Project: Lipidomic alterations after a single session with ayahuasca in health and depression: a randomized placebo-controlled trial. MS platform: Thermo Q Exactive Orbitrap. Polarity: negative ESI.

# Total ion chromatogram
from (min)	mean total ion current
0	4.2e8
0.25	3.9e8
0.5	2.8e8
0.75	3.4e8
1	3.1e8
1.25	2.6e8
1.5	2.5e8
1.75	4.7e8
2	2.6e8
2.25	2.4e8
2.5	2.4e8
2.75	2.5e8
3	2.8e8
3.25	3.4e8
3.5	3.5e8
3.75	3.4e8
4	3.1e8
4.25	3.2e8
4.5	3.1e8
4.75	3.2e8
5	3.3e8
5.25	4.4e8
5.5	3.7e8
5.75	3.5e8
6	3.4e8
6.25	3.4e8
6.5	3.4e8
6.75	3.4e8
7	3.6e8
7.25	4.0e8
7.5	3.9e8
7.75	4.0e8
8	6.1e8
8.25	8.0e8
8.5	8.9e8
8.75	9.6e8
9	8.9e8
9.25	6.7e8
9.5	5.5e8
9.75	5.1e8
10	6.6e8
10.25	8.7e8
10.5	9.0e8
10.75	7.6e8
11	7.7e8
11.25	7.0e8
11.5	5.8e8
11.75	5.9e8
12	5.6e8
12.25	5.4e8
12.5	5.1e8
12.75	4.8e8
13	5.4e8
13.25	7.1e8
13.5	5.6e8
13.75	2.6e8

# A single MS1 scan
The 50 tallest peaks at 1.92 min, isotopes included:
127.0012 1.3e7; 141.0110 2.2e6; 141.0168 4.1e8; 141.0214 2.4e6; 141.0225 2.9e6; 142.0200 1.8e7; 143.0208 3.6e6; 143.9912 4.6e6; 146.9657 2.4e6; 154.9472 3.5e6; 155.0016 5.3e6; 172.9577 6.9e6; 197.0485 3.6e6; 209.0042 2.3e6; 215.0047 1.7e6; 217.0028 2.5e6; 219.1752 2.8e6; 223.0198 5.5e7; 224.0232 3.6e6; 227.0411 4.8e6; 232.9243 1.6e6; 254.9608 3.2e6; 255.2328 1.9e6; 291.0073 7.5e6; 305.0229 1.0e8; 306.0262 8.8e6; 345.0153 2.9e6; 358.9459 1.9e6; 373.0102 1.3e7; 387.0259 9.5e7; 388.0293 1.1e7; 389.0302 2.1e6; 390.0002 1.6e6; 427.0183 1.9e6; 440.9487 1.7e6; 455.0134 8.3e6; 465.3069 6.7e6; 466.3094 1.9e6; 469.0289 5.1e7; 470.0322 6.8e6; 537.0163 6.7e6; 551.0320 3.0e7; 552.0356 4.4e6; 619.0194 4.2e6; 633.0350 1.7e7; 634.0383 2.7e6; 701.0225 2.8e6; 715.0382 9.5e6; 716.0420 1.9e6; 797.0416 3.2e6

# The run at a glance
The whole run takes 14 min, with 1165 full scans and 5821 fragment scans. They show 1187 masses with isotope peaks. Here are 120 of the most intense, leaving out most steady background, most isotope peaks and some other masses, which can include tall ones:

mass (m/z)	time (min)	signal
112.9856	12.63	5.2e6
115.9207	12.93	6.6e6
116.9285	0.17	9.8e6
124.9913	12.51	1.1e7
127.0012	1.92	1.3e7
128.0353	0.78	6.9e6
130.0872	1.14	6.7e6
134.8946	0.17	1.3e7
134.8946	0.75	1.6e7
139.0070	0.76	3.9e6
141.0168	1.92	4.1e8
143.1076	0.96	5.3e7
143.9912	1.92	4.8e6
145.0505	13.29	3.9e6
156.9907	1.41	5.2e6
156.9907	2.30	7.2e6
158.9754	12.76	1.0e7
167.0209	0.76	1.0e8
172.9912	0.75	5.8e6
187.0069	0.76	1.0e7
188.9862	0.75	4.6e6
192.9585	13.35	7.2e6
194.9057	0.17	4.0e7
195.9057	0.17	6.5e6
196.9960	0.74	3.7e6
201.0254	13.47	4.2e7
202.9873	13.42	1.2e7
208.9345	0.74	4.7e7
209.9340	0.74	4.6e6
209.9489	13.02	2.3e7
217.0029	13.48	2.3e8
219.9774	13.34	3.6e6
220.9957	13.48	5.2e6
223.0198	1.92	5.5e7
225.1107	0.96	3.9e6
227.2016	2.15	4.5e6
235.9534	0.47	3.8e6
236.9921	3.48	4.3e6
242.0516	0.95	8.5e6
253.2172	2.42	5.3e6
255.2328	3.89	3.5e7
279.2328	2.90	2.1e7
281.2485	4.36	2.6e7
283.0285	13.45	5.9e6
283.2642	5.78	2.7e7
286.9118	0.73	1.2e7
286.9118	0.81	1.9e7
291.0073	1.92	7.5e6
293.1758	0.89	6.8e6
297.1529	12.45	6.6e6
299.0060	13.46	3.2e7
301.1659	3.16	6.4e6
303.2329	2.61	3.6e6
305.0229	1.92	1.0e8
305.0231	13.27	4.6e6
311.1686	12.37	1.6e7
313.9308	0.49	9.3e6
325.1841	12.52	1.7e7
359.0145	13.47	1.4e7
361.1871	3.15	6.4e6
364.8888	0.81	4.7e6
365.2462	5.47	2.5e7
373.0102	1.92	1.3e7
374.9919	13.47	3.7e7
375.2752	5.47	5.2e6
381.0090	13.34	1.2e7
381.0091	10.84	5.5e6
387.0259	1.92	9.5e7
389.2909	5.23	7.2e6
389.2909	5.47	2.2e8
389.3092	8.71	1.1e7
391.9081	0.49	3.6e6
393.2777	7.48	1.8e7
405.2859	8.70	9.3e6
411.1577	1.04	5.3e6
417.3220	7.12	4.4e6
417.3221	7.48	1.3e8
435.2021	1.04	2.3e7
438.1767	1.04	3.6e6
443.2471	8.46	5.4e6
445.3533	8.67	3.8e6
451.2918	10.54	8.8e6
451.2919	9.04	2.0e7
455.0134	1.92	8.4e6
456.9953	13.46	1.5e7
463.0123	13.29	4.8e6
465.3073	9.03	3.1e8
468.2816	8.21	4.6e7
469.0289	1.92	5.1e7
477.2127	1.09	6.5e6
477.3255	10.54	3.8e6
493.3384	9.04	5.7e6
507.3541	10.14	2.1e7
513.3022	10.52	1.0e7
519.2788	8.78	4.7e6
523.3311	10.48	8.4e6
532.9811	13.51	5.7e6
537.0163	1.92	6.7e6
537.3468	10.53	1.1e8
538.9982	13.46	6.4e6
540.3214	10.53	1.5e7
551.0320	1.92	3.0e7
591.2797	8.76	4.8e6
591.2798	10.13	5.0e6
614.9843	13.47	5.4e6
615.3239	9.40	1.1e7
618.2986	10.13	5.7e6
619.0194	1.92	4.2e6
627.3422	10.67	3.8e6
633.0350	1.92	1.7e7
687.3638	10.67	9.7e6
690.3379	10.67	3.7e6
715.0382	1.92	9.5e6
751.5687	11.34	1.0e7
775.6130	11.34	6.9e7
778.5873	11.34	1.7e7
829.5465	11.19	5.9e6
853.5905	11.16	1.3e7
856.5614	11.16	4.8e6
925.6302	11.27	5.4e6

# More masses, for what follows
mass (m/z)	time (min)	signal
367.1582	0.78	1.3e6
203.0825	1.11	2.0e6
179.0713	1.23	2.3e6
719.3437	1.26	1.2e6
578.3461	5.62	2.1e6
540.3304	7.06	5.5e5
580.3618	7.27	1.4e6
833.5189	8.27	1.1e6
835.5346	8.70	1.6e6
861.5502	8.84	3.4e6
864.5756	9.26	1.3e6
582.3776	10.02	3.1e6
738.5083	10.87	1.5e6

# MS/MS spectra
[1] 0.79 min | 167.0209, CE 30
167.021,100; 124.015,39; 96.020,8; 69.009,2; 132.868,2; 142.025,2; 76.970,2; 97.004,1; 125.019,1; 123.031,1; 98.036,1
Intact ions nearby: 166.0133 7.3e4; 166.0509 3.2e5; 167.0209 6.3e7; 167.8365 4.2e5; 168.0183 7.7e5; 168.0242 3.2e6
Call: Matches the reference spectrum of Uric acid. Formula C5H4N4O3, ion [M-H]-, structure c12[nH]c(=O)[nH]c(=O)c1[nH]c(=O)[nH]2. Compound class: Organoheterocyclic compounds / Imidazopyrimidines.
Annotated peaks:
69.009 C2HN2O-
96.020 C3H2N3O-
97.004 C3HN2O2-
123.031 C4H3N4O-
124.015 C4H2N3O2-
167.021 C5H3N4O3- (precursor)

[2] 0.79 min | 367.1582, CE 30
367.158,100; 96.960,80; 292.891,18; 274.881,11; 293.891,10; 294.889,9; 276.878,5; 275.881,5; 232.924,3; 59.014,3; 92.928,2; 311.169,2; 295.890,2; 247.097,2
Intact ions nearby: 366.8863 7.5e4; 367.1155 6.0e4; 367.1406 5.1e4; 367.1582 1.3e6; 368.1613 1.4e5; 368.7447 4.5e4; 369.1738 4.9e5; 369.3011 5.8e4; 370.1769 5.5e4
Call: [M-H]- of C19H28O5S, probably dehydroepiandrosterone sulfate, CC12CCC3C(CC=C4CC(OS(=O)(=O)O)CCC43C)C1CCC2=O. Likely class: Steroids and steroid derivatives.
Annotated peaks:
96.960 HO4S- hydrogen sulfate
367.158 C19H27O5S- (precursor)
Chance of each structure for C19H28O5S [M-H]-:
dehydroepiandrosterone sulfate, CC12CCC3C(CC=C4CC(OS(=O)(=O)O)CCC43C)C1CCC2=O (0.70)
CC1CC2C(CC=C3CC(OS(=O)(=O)O)CCC32C)C2CCC(=O)C12 (0.07)
not listed (0.23)

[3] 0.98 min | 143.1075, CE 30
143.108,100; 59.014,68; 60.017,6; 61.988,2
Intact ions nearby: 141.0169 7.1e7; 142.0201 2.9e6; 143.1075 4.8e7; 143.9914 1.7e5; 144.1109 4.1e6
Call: Likely formula C8H16O2 ([M-H]-, ion C8H15O2-).
Annotated peaks:
59.014 C2H3O2-
143.108 C8H15O2- (precursor)
Chance of each structure for C8H16O2 [M-H]-:
Hexyl acetate, CCCCCCOC(C)=O (0.26)
not listed (0.74)

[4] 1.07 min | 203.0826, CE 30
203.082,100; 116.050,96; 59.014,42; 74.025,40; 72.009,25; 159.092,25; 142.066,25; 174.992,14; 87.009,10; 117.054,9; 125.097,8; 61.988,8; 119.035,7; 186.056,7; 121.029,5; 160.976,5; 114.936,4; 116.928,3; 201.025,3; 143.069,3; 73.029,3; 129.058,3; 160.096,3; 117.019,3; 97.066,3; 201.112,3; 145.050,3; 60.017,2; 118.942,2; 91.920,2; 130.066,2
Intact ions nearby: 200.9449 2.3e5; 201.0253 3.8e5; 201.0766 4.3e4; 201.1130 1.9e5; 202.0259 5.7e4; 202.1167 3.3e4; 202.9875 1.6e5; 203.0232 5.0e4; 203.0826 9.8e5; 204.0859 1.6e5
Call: [M-H]- of C11H12N2O2. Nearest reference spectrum Tryptophan, NC(Cc1c[nH]c2ccccc12)C(=O)O; the fit is partial, so an isomer is as likely. Belongs to Indoles and derivatives.
Annotated peaks:
72.009 C2H2NO2-
74.025 C2H4NO2-
116.050 C8H6N-
130.066 C9H8N-
142.066 C10H8N-
159.092 C10H11N2-
186.056 C11H8NO2-
203.082 C11H11N2O2- (precursor)

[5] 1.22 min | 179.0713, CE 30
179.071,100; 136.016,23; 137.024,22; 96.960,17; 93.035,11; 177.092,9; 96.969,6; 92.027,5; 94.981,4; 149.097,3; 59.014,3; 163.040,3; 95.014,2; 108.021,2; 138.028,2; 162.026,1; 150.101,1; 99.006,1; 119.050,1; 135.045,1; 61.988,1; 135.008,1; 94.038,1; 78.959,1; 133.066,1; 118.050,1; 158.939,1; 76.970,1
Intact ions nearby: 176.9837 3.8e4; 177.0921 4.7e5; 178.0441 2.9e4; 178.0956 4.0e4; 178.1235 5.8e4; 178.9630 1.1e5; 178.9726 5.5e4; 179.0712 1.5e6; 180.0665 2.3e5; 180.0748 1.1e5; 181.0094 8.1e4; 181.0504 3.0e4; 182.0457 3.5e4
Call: Tentatively Propylparaben, CCCOC(=O)c1ccc(O)cc1 or a related isomer (C10H12O3, [M-H]-).
Annotated peaks:
59.014 C2H3O2-
92.027 C6H4O-•
93.035 C6H5O-
95.014 C5H3O2-
119.050 C8H7O-
135.045 C8H7O2-
136.016 C7H4O3-•
137.024 C7H5O3-
163.040 C9H7O3-
179.071 C10H11O3- (precursor)
Chance of each structure for C10H12O3 [M-H]-:
Propylparaben, CCCOC(=O)c1ccc(O)cc1 (0.46)
Propyl 2-furanacrylate, CCCOC(=O)C=Cc1ccco1 (0.29)
Isopropylparaben, CC(C)OC(=O)c1ccc(O)cc1 (0.16)
not listed (0.09)

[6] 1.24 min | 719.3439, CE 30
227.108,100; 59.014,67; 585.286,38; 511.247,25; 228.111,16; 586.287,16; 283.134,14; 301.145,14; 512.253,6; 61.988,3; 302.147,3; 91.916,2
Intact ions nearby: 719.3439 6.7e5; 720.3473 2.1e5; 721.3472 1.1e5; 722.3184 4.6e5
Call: Tentatively CC(C)(c1ccc(OCC(O)CO)cc1)c1ccc(OCC(O)COc2ccc(C(C)(C)c3ccc(OCC(O)CO)cc3)cc2)cc1 (C39H48O9, [M+CH3COO]-).
Annotated peaks:
59.014 C2H3O2-
227.108 C15H15O2-
283.134 C18H19O3-
301.145 C18H21O4-
511.247 C33H35O5-
585.286 C36H41O7-
Chance of each structure for C39H48O9 [M+CH3COO]-:
CC(C)(c1ccc(OCC(O)CO)cc1)c1ccc(OCC(O)COc2ccc(C(C)(C)c3ccc(OCC(O)CO)cc3)cc2)cc1 (0.56)
not listed (0.44)

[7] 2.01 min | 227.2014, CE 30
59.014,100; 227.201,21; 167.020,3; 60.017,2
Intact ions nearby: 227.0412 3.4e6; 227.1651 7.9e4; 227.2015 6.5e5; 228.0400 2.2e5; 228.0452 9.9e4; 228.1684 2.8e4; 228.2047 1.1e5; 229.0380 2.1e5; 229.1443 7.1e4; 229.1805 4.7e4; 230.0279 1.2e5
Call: Likely formula C14H28O2 ([M-H]-, ion C14H27O2-). Likely class: Fatty Acyls.
Annotated peaks:
59.014 C2H3O2-
227.201 C14H27O2- (precursor)
Chance of each structure for C14H28O2 [M-H]-:
Dodecyl acetate, CCCCCCCCCCCCOC(C)=O (0.45)
not listed (0.55)

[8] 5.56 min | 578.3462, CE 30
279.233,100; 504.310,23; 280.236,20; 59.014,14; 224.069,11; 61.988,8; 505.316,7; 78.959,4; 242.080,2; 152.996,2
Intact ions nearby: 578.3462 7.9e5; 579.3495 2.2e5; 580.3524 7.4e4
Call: Likely the lipid LPC 18:2 (C26H50NO7P, [M+CH3COO]-).
Annotated peaks:
59.014 C2H3O2-
224.069 C7H15NO5P-
279.233 C18H31O2-
504.310 C25H47NO7P-

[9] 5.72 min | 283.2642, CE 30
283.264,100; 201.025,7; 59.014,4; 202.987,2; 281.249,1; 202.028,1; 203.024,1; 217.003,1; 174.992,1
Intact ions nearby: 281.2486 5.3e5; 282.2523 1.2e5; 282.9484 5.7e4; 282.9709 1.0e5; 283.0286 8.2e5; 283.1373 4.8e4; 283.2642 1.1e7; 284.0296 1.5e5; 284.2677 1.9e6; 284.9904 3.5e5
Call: Likely formula C18H36O2 ([M-H]-, ion C18H35O2-).

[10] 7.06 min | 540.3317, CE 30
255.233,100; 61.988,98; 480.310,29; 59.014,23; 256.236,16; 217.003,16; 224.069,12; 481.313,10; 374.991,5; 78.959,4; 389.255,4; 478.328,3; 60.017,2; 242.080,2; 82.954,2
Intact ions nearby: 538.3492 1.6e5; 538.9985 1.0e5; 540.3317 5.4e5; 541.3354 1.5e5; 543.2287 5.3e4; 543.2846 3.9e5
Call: Lipid: LPC 16:0 (C24H50NO7P, [M+HCOO]-).
Annotated peaks:
59.014 C2H3O2-
78.959 O3P-
224.069 C7H15NO5P-
255.233 C16H31O2-
480.310 C23H47NO7P-

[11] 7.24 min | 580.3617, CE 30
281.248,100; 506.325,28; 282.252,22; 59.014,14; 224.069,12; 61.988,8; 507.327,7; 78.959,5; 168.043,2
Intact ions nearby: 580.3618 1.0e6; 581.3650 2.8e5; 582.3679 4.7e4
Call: Tentatively the lipid LPC 18:1 (C26H52NO7P, [M+CH3COO]-).
Annotated peaks:
59.014 C2H3O2-
78.959 O3P-
224.069 C7H15NO5P-
281.248 C18H33O2-
506.325 C25H49NO7P-

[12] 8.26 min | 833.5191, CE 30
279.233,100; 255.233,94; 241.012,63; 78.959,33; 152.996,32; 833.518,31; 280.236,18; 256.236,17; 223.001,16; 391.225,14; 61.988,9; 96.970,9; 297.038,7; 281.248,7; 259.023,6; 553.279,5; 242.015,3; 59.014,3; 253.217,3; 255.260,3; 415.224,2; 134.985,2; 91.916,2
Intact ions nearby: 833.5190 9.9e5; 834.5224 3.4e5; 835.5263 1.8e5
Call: [M-H]- of PI 16:0_18:2, C43H79O13P (rule-based lipid annotation).
Annotated peaks:
78.959 O3P-
96.970 H2O4P-
152.996 C3H6O5P-
223.001 C6H8O7P-
241.012 C6H10O8P-
255.233 C16H31O2-
259.023 C6H12O9P-
279.233 C18H31O2-
281.248 C18H33O2-
297.038 C9H14O9P-
391.225 C19H36O6P-
553.279 C25H46O11P-
833.518 C43H78O13P- (precursor)

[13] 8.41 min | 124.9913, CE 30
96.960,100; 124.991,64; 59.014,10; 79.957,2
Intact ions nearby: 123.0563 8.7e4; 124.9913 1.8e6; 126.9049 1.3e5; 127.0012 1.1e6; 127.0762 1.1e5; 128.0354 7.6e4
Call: [M-H]- of C2H6O4S, probably Ethyl sulfate, CCOS(=O)(=O)O. Likely class: Organic sulfuric acids and derivatives.
Annotated peaks:
59.014 C2H3O2-
96.960 HO4S- hydrogen sulfate
124.991 C2H5O4S- (precursor)
Chance of each structure for C2H6O4S [M-H]-:
Ethyl sulfate, CCOS(=O)(=O)O (0.88)
not listed (0.12)

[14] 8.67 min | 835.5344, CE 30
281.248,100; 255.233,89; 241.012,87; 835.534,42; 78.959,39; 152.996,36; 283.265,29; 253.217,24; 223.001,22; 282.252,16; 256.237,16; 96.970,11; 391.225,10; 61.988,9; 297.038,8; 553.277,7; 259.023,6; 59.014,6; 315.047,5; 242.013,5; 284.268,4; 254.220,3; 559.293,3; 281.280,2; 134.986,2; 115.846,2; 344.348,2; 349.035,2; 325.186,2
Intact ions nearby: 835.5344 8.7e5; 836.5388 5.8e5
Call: Level 3: PI 16:0_18:1 | C43H81O13P | [M-H]-.
Annotated peaks:
59.014 C2H3O2-
78.959 O3P-
96.970 H2O4P-
152.996 C3H6O5P-
223.001 C6H8O7P-
241.012 C6H10O8P-
253.217 C16H29O2-
255.233 C16H31O2-
259.023 C6H12O9P-
281.248 C18H33O2-
283.265 C18H35O2-
297.038 C9H14O9P-
391.225 C19H36O6P-
553.277 C25H46O11P-
835.534 C43H80O13P- (precursor)

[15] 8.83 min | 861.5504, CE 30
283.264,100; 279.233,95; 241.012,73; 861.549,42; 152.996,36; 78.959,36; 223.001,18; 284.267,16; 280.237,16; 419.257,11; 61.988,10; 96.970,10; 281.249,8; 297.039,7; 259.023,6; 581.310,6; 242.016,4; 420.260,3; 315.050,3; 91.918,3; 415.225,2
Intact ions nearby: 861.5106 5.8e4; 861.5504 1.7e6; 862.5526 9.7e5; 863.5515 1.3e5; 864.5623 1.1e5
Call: PI 18:0_18:2, C45H83O13P, [M-H]-; phosphatidylinositol by its class-specific fragments.
Annotated peaks:
78.959 O3P-
96.970 H2O4P-
152.996 C3H6O5P-
223.001 C6H8O7P-
241.012 C6H10O8P-
279.233 C18H31O2-
281.249 C18H33O2-
283.264 C18H35O2-
297.039 C9H14O9P-
581.310 C27H50O11P-
861.549 C45H82O13P- (precursor)

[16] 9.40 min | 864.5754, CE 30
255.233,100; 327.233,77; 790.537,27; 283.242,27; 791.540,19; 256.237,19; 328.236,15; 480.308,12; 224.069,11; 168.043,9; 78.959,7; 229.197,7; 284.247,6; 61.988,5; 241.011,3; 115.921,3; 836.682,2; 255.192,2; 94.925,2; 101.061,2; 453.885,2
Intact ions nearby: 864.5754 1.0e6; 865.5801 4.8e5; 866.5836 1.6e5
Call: phosphatidylcholine; PC 16:0_22:6; C46H80NO8P; [M+CH3COO]-.
Annotated peaks:
78.959 O3P-
168.043 C4H11NO4P-
224.069 C7H15NO5P-
229.197 C17H25-
255.233 C16H31O2-
283.242 C21H31-
327.233 C22H31O2-
480.308 C23H47NO7P-
790.537 C45H77NO8P-

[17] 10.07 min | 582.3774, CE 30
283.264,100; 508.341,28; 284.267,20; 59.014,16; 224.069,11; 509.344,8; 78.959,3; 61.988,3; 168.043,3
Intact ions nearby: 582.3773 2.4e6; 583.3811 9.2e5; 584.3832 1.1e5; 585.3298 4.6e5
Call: Lipid LPC 18:0 (C26H54NO7P, [M+CH3COO]-), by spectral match.
Annotated peaks:
78.959 O3P-
168.043 C4H11NO4P-
224.069 C7H15NO5P-
283.264 C18H35O2-
508.341 C25H51NO7P-

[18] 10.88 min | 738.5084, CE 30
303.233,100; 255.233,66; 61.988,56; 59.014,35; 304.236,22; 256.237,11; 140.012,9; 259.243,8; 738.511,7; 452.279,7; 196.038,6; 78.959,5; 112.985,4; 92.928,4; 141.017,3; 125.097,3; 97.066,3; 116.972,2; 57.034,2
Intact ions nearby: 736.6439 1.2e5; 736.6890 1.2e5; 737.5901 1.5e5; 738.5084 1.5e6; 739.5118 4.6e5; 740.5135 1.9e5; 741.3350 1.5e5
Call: The fragments point to phosphatidylethanolamine: PE 16:0_20:4, C41H74NO8P, [M-H]-.
Annotated peaks:
59.014 C2H3O2-
78.959 O3P-
140.012 C2H7NO4P-
196.038 C5H11NO5P-
255.233 C16H31O2-
259.243 C19H31-
303.233 C20H31O2-
452.279 C21H43NO7P-
738.511 C41H73NO8P- (precursor)

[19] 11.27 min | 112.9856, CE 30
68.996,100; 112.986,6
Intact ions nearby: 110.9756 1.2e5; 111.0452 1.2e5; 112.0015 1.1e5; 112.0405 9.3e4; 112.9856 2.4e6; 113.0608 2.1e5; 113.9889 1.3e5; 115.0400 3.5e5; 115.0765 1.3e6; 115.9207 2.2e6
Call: Likely formula C2HF3O2 ([M-H]-, ion C2F3O2-).
Annotated peaks:
68.996 CF3-
112.986 C2F3O2- (precursor)
Chance of each structure for C2HF3O2 [M-H]-:
Trifluoroacetic acid, O=C(O)C(F)(F)F (0.49)
2,2-difluoro-2-hydroxyacetyl fluoride, O=C(F)C(O)(F)F (0.10)
difluoromethyl carbonofluoridate, O=C(F)OC(F)F (0.05)
not listed (0.36)

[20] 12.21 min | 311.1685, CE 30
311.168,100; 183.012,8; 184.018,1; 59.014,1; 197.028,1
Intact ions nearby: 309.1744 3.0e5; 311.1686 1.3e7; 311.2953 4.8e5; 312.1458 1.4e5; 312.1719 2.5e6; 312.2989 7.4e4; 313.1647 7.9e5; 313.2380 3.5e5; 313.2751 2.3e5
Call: Likely formula C17H28O3S ([M-H]-, ion C17H27O3S-). Likely class: Benzene and substituted derivatives.
Annotated peaks:
59.014 C2H3O2-
183.012 C8H7O3S-
197.028 C9H9O3S-
311.168 C17H27O3S- (precursor)
Chance of each structure for C17H28O3S [M-H]-:
4-undecan-3-ylbenzenesulfonic acid, CCCCCCCCC(CC)c1ccc(S(=O)(=O)O)cc1 (0.13)
4-undecan-6-ylbenzenesulfonic acid, CCCCCC(CCCCC)c1ccc(S(=O)(=O)O)cc1 (0.11)
C11-LAS, CCCCCCC(CCCC)c1ccc(S(=O)(=O)O)cc1 (0.07)
4-undecan-2-ylbenzenesulfonic acid, CCCCCCCCCC(C)c1ccc(S(=O)(=O)O)cc1 (0.07)
not listed (0.62)

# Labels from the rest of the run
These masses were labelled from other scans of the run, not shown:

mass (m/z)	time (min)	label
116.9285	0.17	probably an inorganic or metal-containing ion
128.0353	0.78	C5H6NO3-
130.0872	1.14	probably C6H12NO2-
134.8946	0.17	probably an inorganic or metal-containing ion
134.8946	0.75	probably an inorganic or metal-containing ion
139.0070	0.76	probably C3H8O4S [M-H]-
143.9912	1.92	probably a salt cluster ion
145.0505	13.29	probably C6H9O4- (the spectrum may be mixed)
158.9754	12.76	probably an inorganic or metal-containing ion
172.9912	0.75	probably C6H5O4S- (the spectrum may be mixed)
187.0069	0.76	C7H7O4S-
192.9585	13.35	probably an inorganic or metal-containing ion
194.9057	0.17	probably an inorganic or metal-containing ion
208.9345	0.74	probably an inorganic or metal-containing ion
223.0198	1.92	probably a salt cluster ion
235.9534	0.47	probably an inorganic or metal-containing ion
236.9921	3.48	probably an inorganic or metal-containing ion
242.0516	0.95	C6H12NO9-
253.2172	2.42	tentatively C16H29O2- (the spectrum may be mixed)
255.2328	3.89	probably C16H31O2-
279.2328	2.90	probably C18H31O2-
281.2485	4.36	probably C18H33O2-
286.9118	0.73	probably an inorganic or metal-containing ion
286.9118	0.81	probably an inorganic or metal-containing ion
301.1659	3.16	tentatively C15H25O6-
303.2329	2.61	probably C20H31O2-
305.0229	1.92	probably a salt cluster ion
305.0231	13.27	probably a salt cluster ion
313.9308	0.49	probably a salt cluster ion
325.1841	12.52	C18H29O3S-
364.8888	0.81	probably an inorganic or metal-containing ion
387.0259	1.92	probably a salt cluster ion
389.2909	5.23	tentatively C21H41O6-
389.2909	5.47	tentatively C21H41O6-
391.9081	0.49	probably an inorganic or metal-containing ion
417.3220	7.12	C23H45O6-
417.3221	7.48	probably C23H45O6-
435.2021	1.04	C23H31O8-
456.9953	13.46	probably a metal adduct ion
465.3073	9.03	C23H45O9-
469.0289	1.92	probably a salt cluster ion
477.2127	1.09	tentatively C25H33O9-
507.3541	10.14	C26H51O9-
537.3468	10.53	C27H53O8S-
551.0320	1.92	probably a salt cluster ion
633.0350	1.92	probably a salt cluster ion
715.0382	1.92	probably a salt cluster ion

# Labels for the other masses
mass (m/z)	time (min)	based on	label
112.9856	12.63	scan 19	probably C2HF3O2 [M-H]-
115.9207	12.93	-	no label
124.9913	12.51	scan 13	likely Ethyl sulfate, C2H6O4S [M-H]-
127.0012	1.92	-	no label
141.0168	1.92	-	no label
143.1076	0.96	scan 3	probably C8H16O2 [M-H]-
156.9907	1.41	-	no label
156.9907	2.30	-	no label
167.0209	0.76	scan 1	putatively Uric acid, C5H4N4O3 [M-H]-
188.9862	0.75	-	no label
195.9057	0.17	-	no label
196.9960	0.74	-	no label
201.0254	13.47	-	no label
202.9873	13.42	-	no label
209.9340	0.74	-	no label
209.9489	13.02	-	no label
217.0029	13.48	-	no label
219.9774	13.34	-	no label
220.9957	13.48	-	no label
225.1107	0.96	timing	probably [M-H+CH3COONa]- of the molecule that gives 143.1076 (C8H16O2)
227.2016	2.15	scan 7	probably C14H28O2 [M-H]-
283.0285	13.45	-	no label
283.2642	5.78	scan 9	probably C18H36O2 [M-H]-
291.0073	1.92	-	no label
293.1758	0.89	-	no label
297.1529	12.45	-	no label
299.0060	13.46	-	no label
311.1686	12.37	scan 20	probably C17H28O3S [M-H]-
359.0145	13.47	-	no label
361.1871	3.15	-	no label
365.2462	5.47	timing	probably [M+Cl]- of the molecule that gives 389.2909 (tentatively C19H38O4)
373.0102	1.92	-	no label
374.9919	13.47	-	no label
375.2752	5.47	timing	probably [M+HCOO]- of the molecule that gives 389.2909 (tentatively C19H38O4)
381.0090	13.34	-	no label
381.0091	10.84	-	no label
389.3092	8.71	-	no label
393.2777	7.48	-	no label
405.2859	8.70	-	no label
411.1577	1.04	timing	probably [M+Cl]- of the molecule that gives 435.2021 (C21H28O6)
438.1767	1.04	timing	probably [M+NO3]- of the molecule that gives 435.2021 (C21H28O6)
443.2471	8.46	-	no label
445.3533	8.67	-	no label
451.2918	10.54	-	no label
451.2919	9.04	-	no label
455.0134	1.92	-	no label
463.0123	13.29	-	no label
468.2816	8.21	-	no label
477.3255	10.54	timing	probably [M-H]- of the molecule that gives 537.3468 (C25H50O6S)
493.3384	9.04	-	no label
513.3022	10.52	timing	probably [M+Cl]- of the molecule that gives 537.3468 (C25H50O6S)
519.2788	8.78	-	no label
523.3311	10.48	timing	probably [M+HCOO]- of the molecule that gives 537.3468 (C25H50O6S)
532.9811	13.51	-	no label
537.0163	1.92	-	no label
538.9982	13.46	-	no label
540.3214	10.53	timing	probably [M+NO3]- of the molecule that gives 537.3468 (C25H50O6S)
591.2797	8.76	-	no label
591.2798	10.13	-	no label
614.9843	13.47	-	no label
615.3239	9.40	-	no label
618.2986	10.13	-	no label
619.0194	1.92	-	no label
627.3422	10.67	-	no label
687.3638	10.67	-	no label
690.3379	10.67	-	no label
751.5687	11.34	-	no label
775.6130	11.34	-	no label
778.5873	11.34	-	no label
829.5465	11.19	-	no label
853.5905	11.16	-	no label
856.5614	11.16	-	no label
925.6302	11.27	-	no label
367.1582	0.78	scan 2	likely dehydroepiandrosterone sulfate, C19H28O5S [M-H]-
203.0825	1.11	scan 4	tentatively Tryptophan or an isomer, C11H12N2O2 [M-H]-
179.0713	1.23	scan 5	tentatively Propylparaben or an isomer, C10H12O3 [M-H]-
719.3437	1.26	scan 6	tentatively CC(C)(c1ccc(OCC(O)CO)cc1)c1ccc(OCC(O)COc2ccc(C(C)(C)c3ccc(OCC(O)CO)cc3)cc2)cc1, C39H48O9 [M+CH3COO]-, usually a lab contaminant
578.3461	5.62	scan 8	likely LPC 18:2, C26H50NO7P [M+CH3COO]-
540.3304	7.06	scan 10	LPC 16:0, C24H50NO7P [M+HCOO]-
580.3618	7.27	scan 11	tentatively LPC 18:1, C26H52NO7P [M+CH3COO]-
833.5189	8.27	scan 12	PI 16:0_18:2, C43H79O13P [M-H]-
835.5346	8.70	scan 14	PI 16:0_18:1, C43H81O13P [M-H]-
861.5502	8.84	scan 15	PI 18:0_18:2, C45H83O13P [M-H]-
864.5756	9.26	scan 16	PC 16:0_22:6, C46H80NO8P [M+CH3COO]-
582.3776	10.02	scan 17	putatively LPC 18:0, C26H54NO7P [M+CH3COO]-
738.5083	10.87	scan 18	PE 16:0_20:4, C41H74NO8P [M-H]-

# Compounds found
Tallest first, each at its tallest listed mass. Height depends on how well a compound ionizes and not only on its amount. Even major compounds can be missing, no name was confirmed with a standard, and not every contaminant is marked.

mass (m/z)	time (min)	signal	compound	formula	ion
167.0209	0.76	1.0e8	putatively Uric acid	C5H4N4O3	[M-H]-
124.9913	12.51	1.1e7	likely Ethyl sulfate	C2H6O4S	[M-H]-
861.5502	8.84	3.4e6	PI 18:0_18:2	C45H83O13P	[M-H]-
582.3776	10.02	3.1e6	putatively LPC 18:0	C26H54NO7P	[M+CH3COO]-
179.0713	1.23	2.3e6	tentatively Propylparaben or an isomer	C10H12O3	[M-H]-
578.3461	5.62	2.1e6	likely LPC 18:2	C26H50NO7P	[M+CH3COO]-
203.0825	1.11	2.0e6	tentatively Tryptophan or an isomer	C11H12N2O2	[M-H]-
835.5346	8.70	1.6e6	PI 16:0_18:1	C43H81O13P	[M-H]-
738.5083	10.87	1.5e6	PE 16:0_20:4	C41H74NO8P	[M-H]-
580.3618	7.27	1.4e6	tentatively LPC 18:1	C26H52NO7P	[M+CH3COO]-
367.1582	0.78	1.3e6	likely dehydroepiandrosterone sulfate	C19H28O5S	[M-H]-
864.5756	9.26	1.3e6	PC 16:0_22:6	C46H80NO8P	[M+CH3COO]-
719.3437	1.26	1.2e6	tentatively CC(C)(c1ccc(OCC(O)CO)cc1)c1ccc(OCC(O)COc2ccc(C(C)(C)c3ccc(OCC(O)CO)cc3)cc2)cc1, usually a lab contaminant	C39H48O9	[M+CH3COO]-
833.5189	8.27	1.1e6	PI 16:0_18:2	C43H79O13P	[M-H]-
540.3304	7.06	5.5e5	LPC 16:0	C24H50NO7P	[M+HCOO]-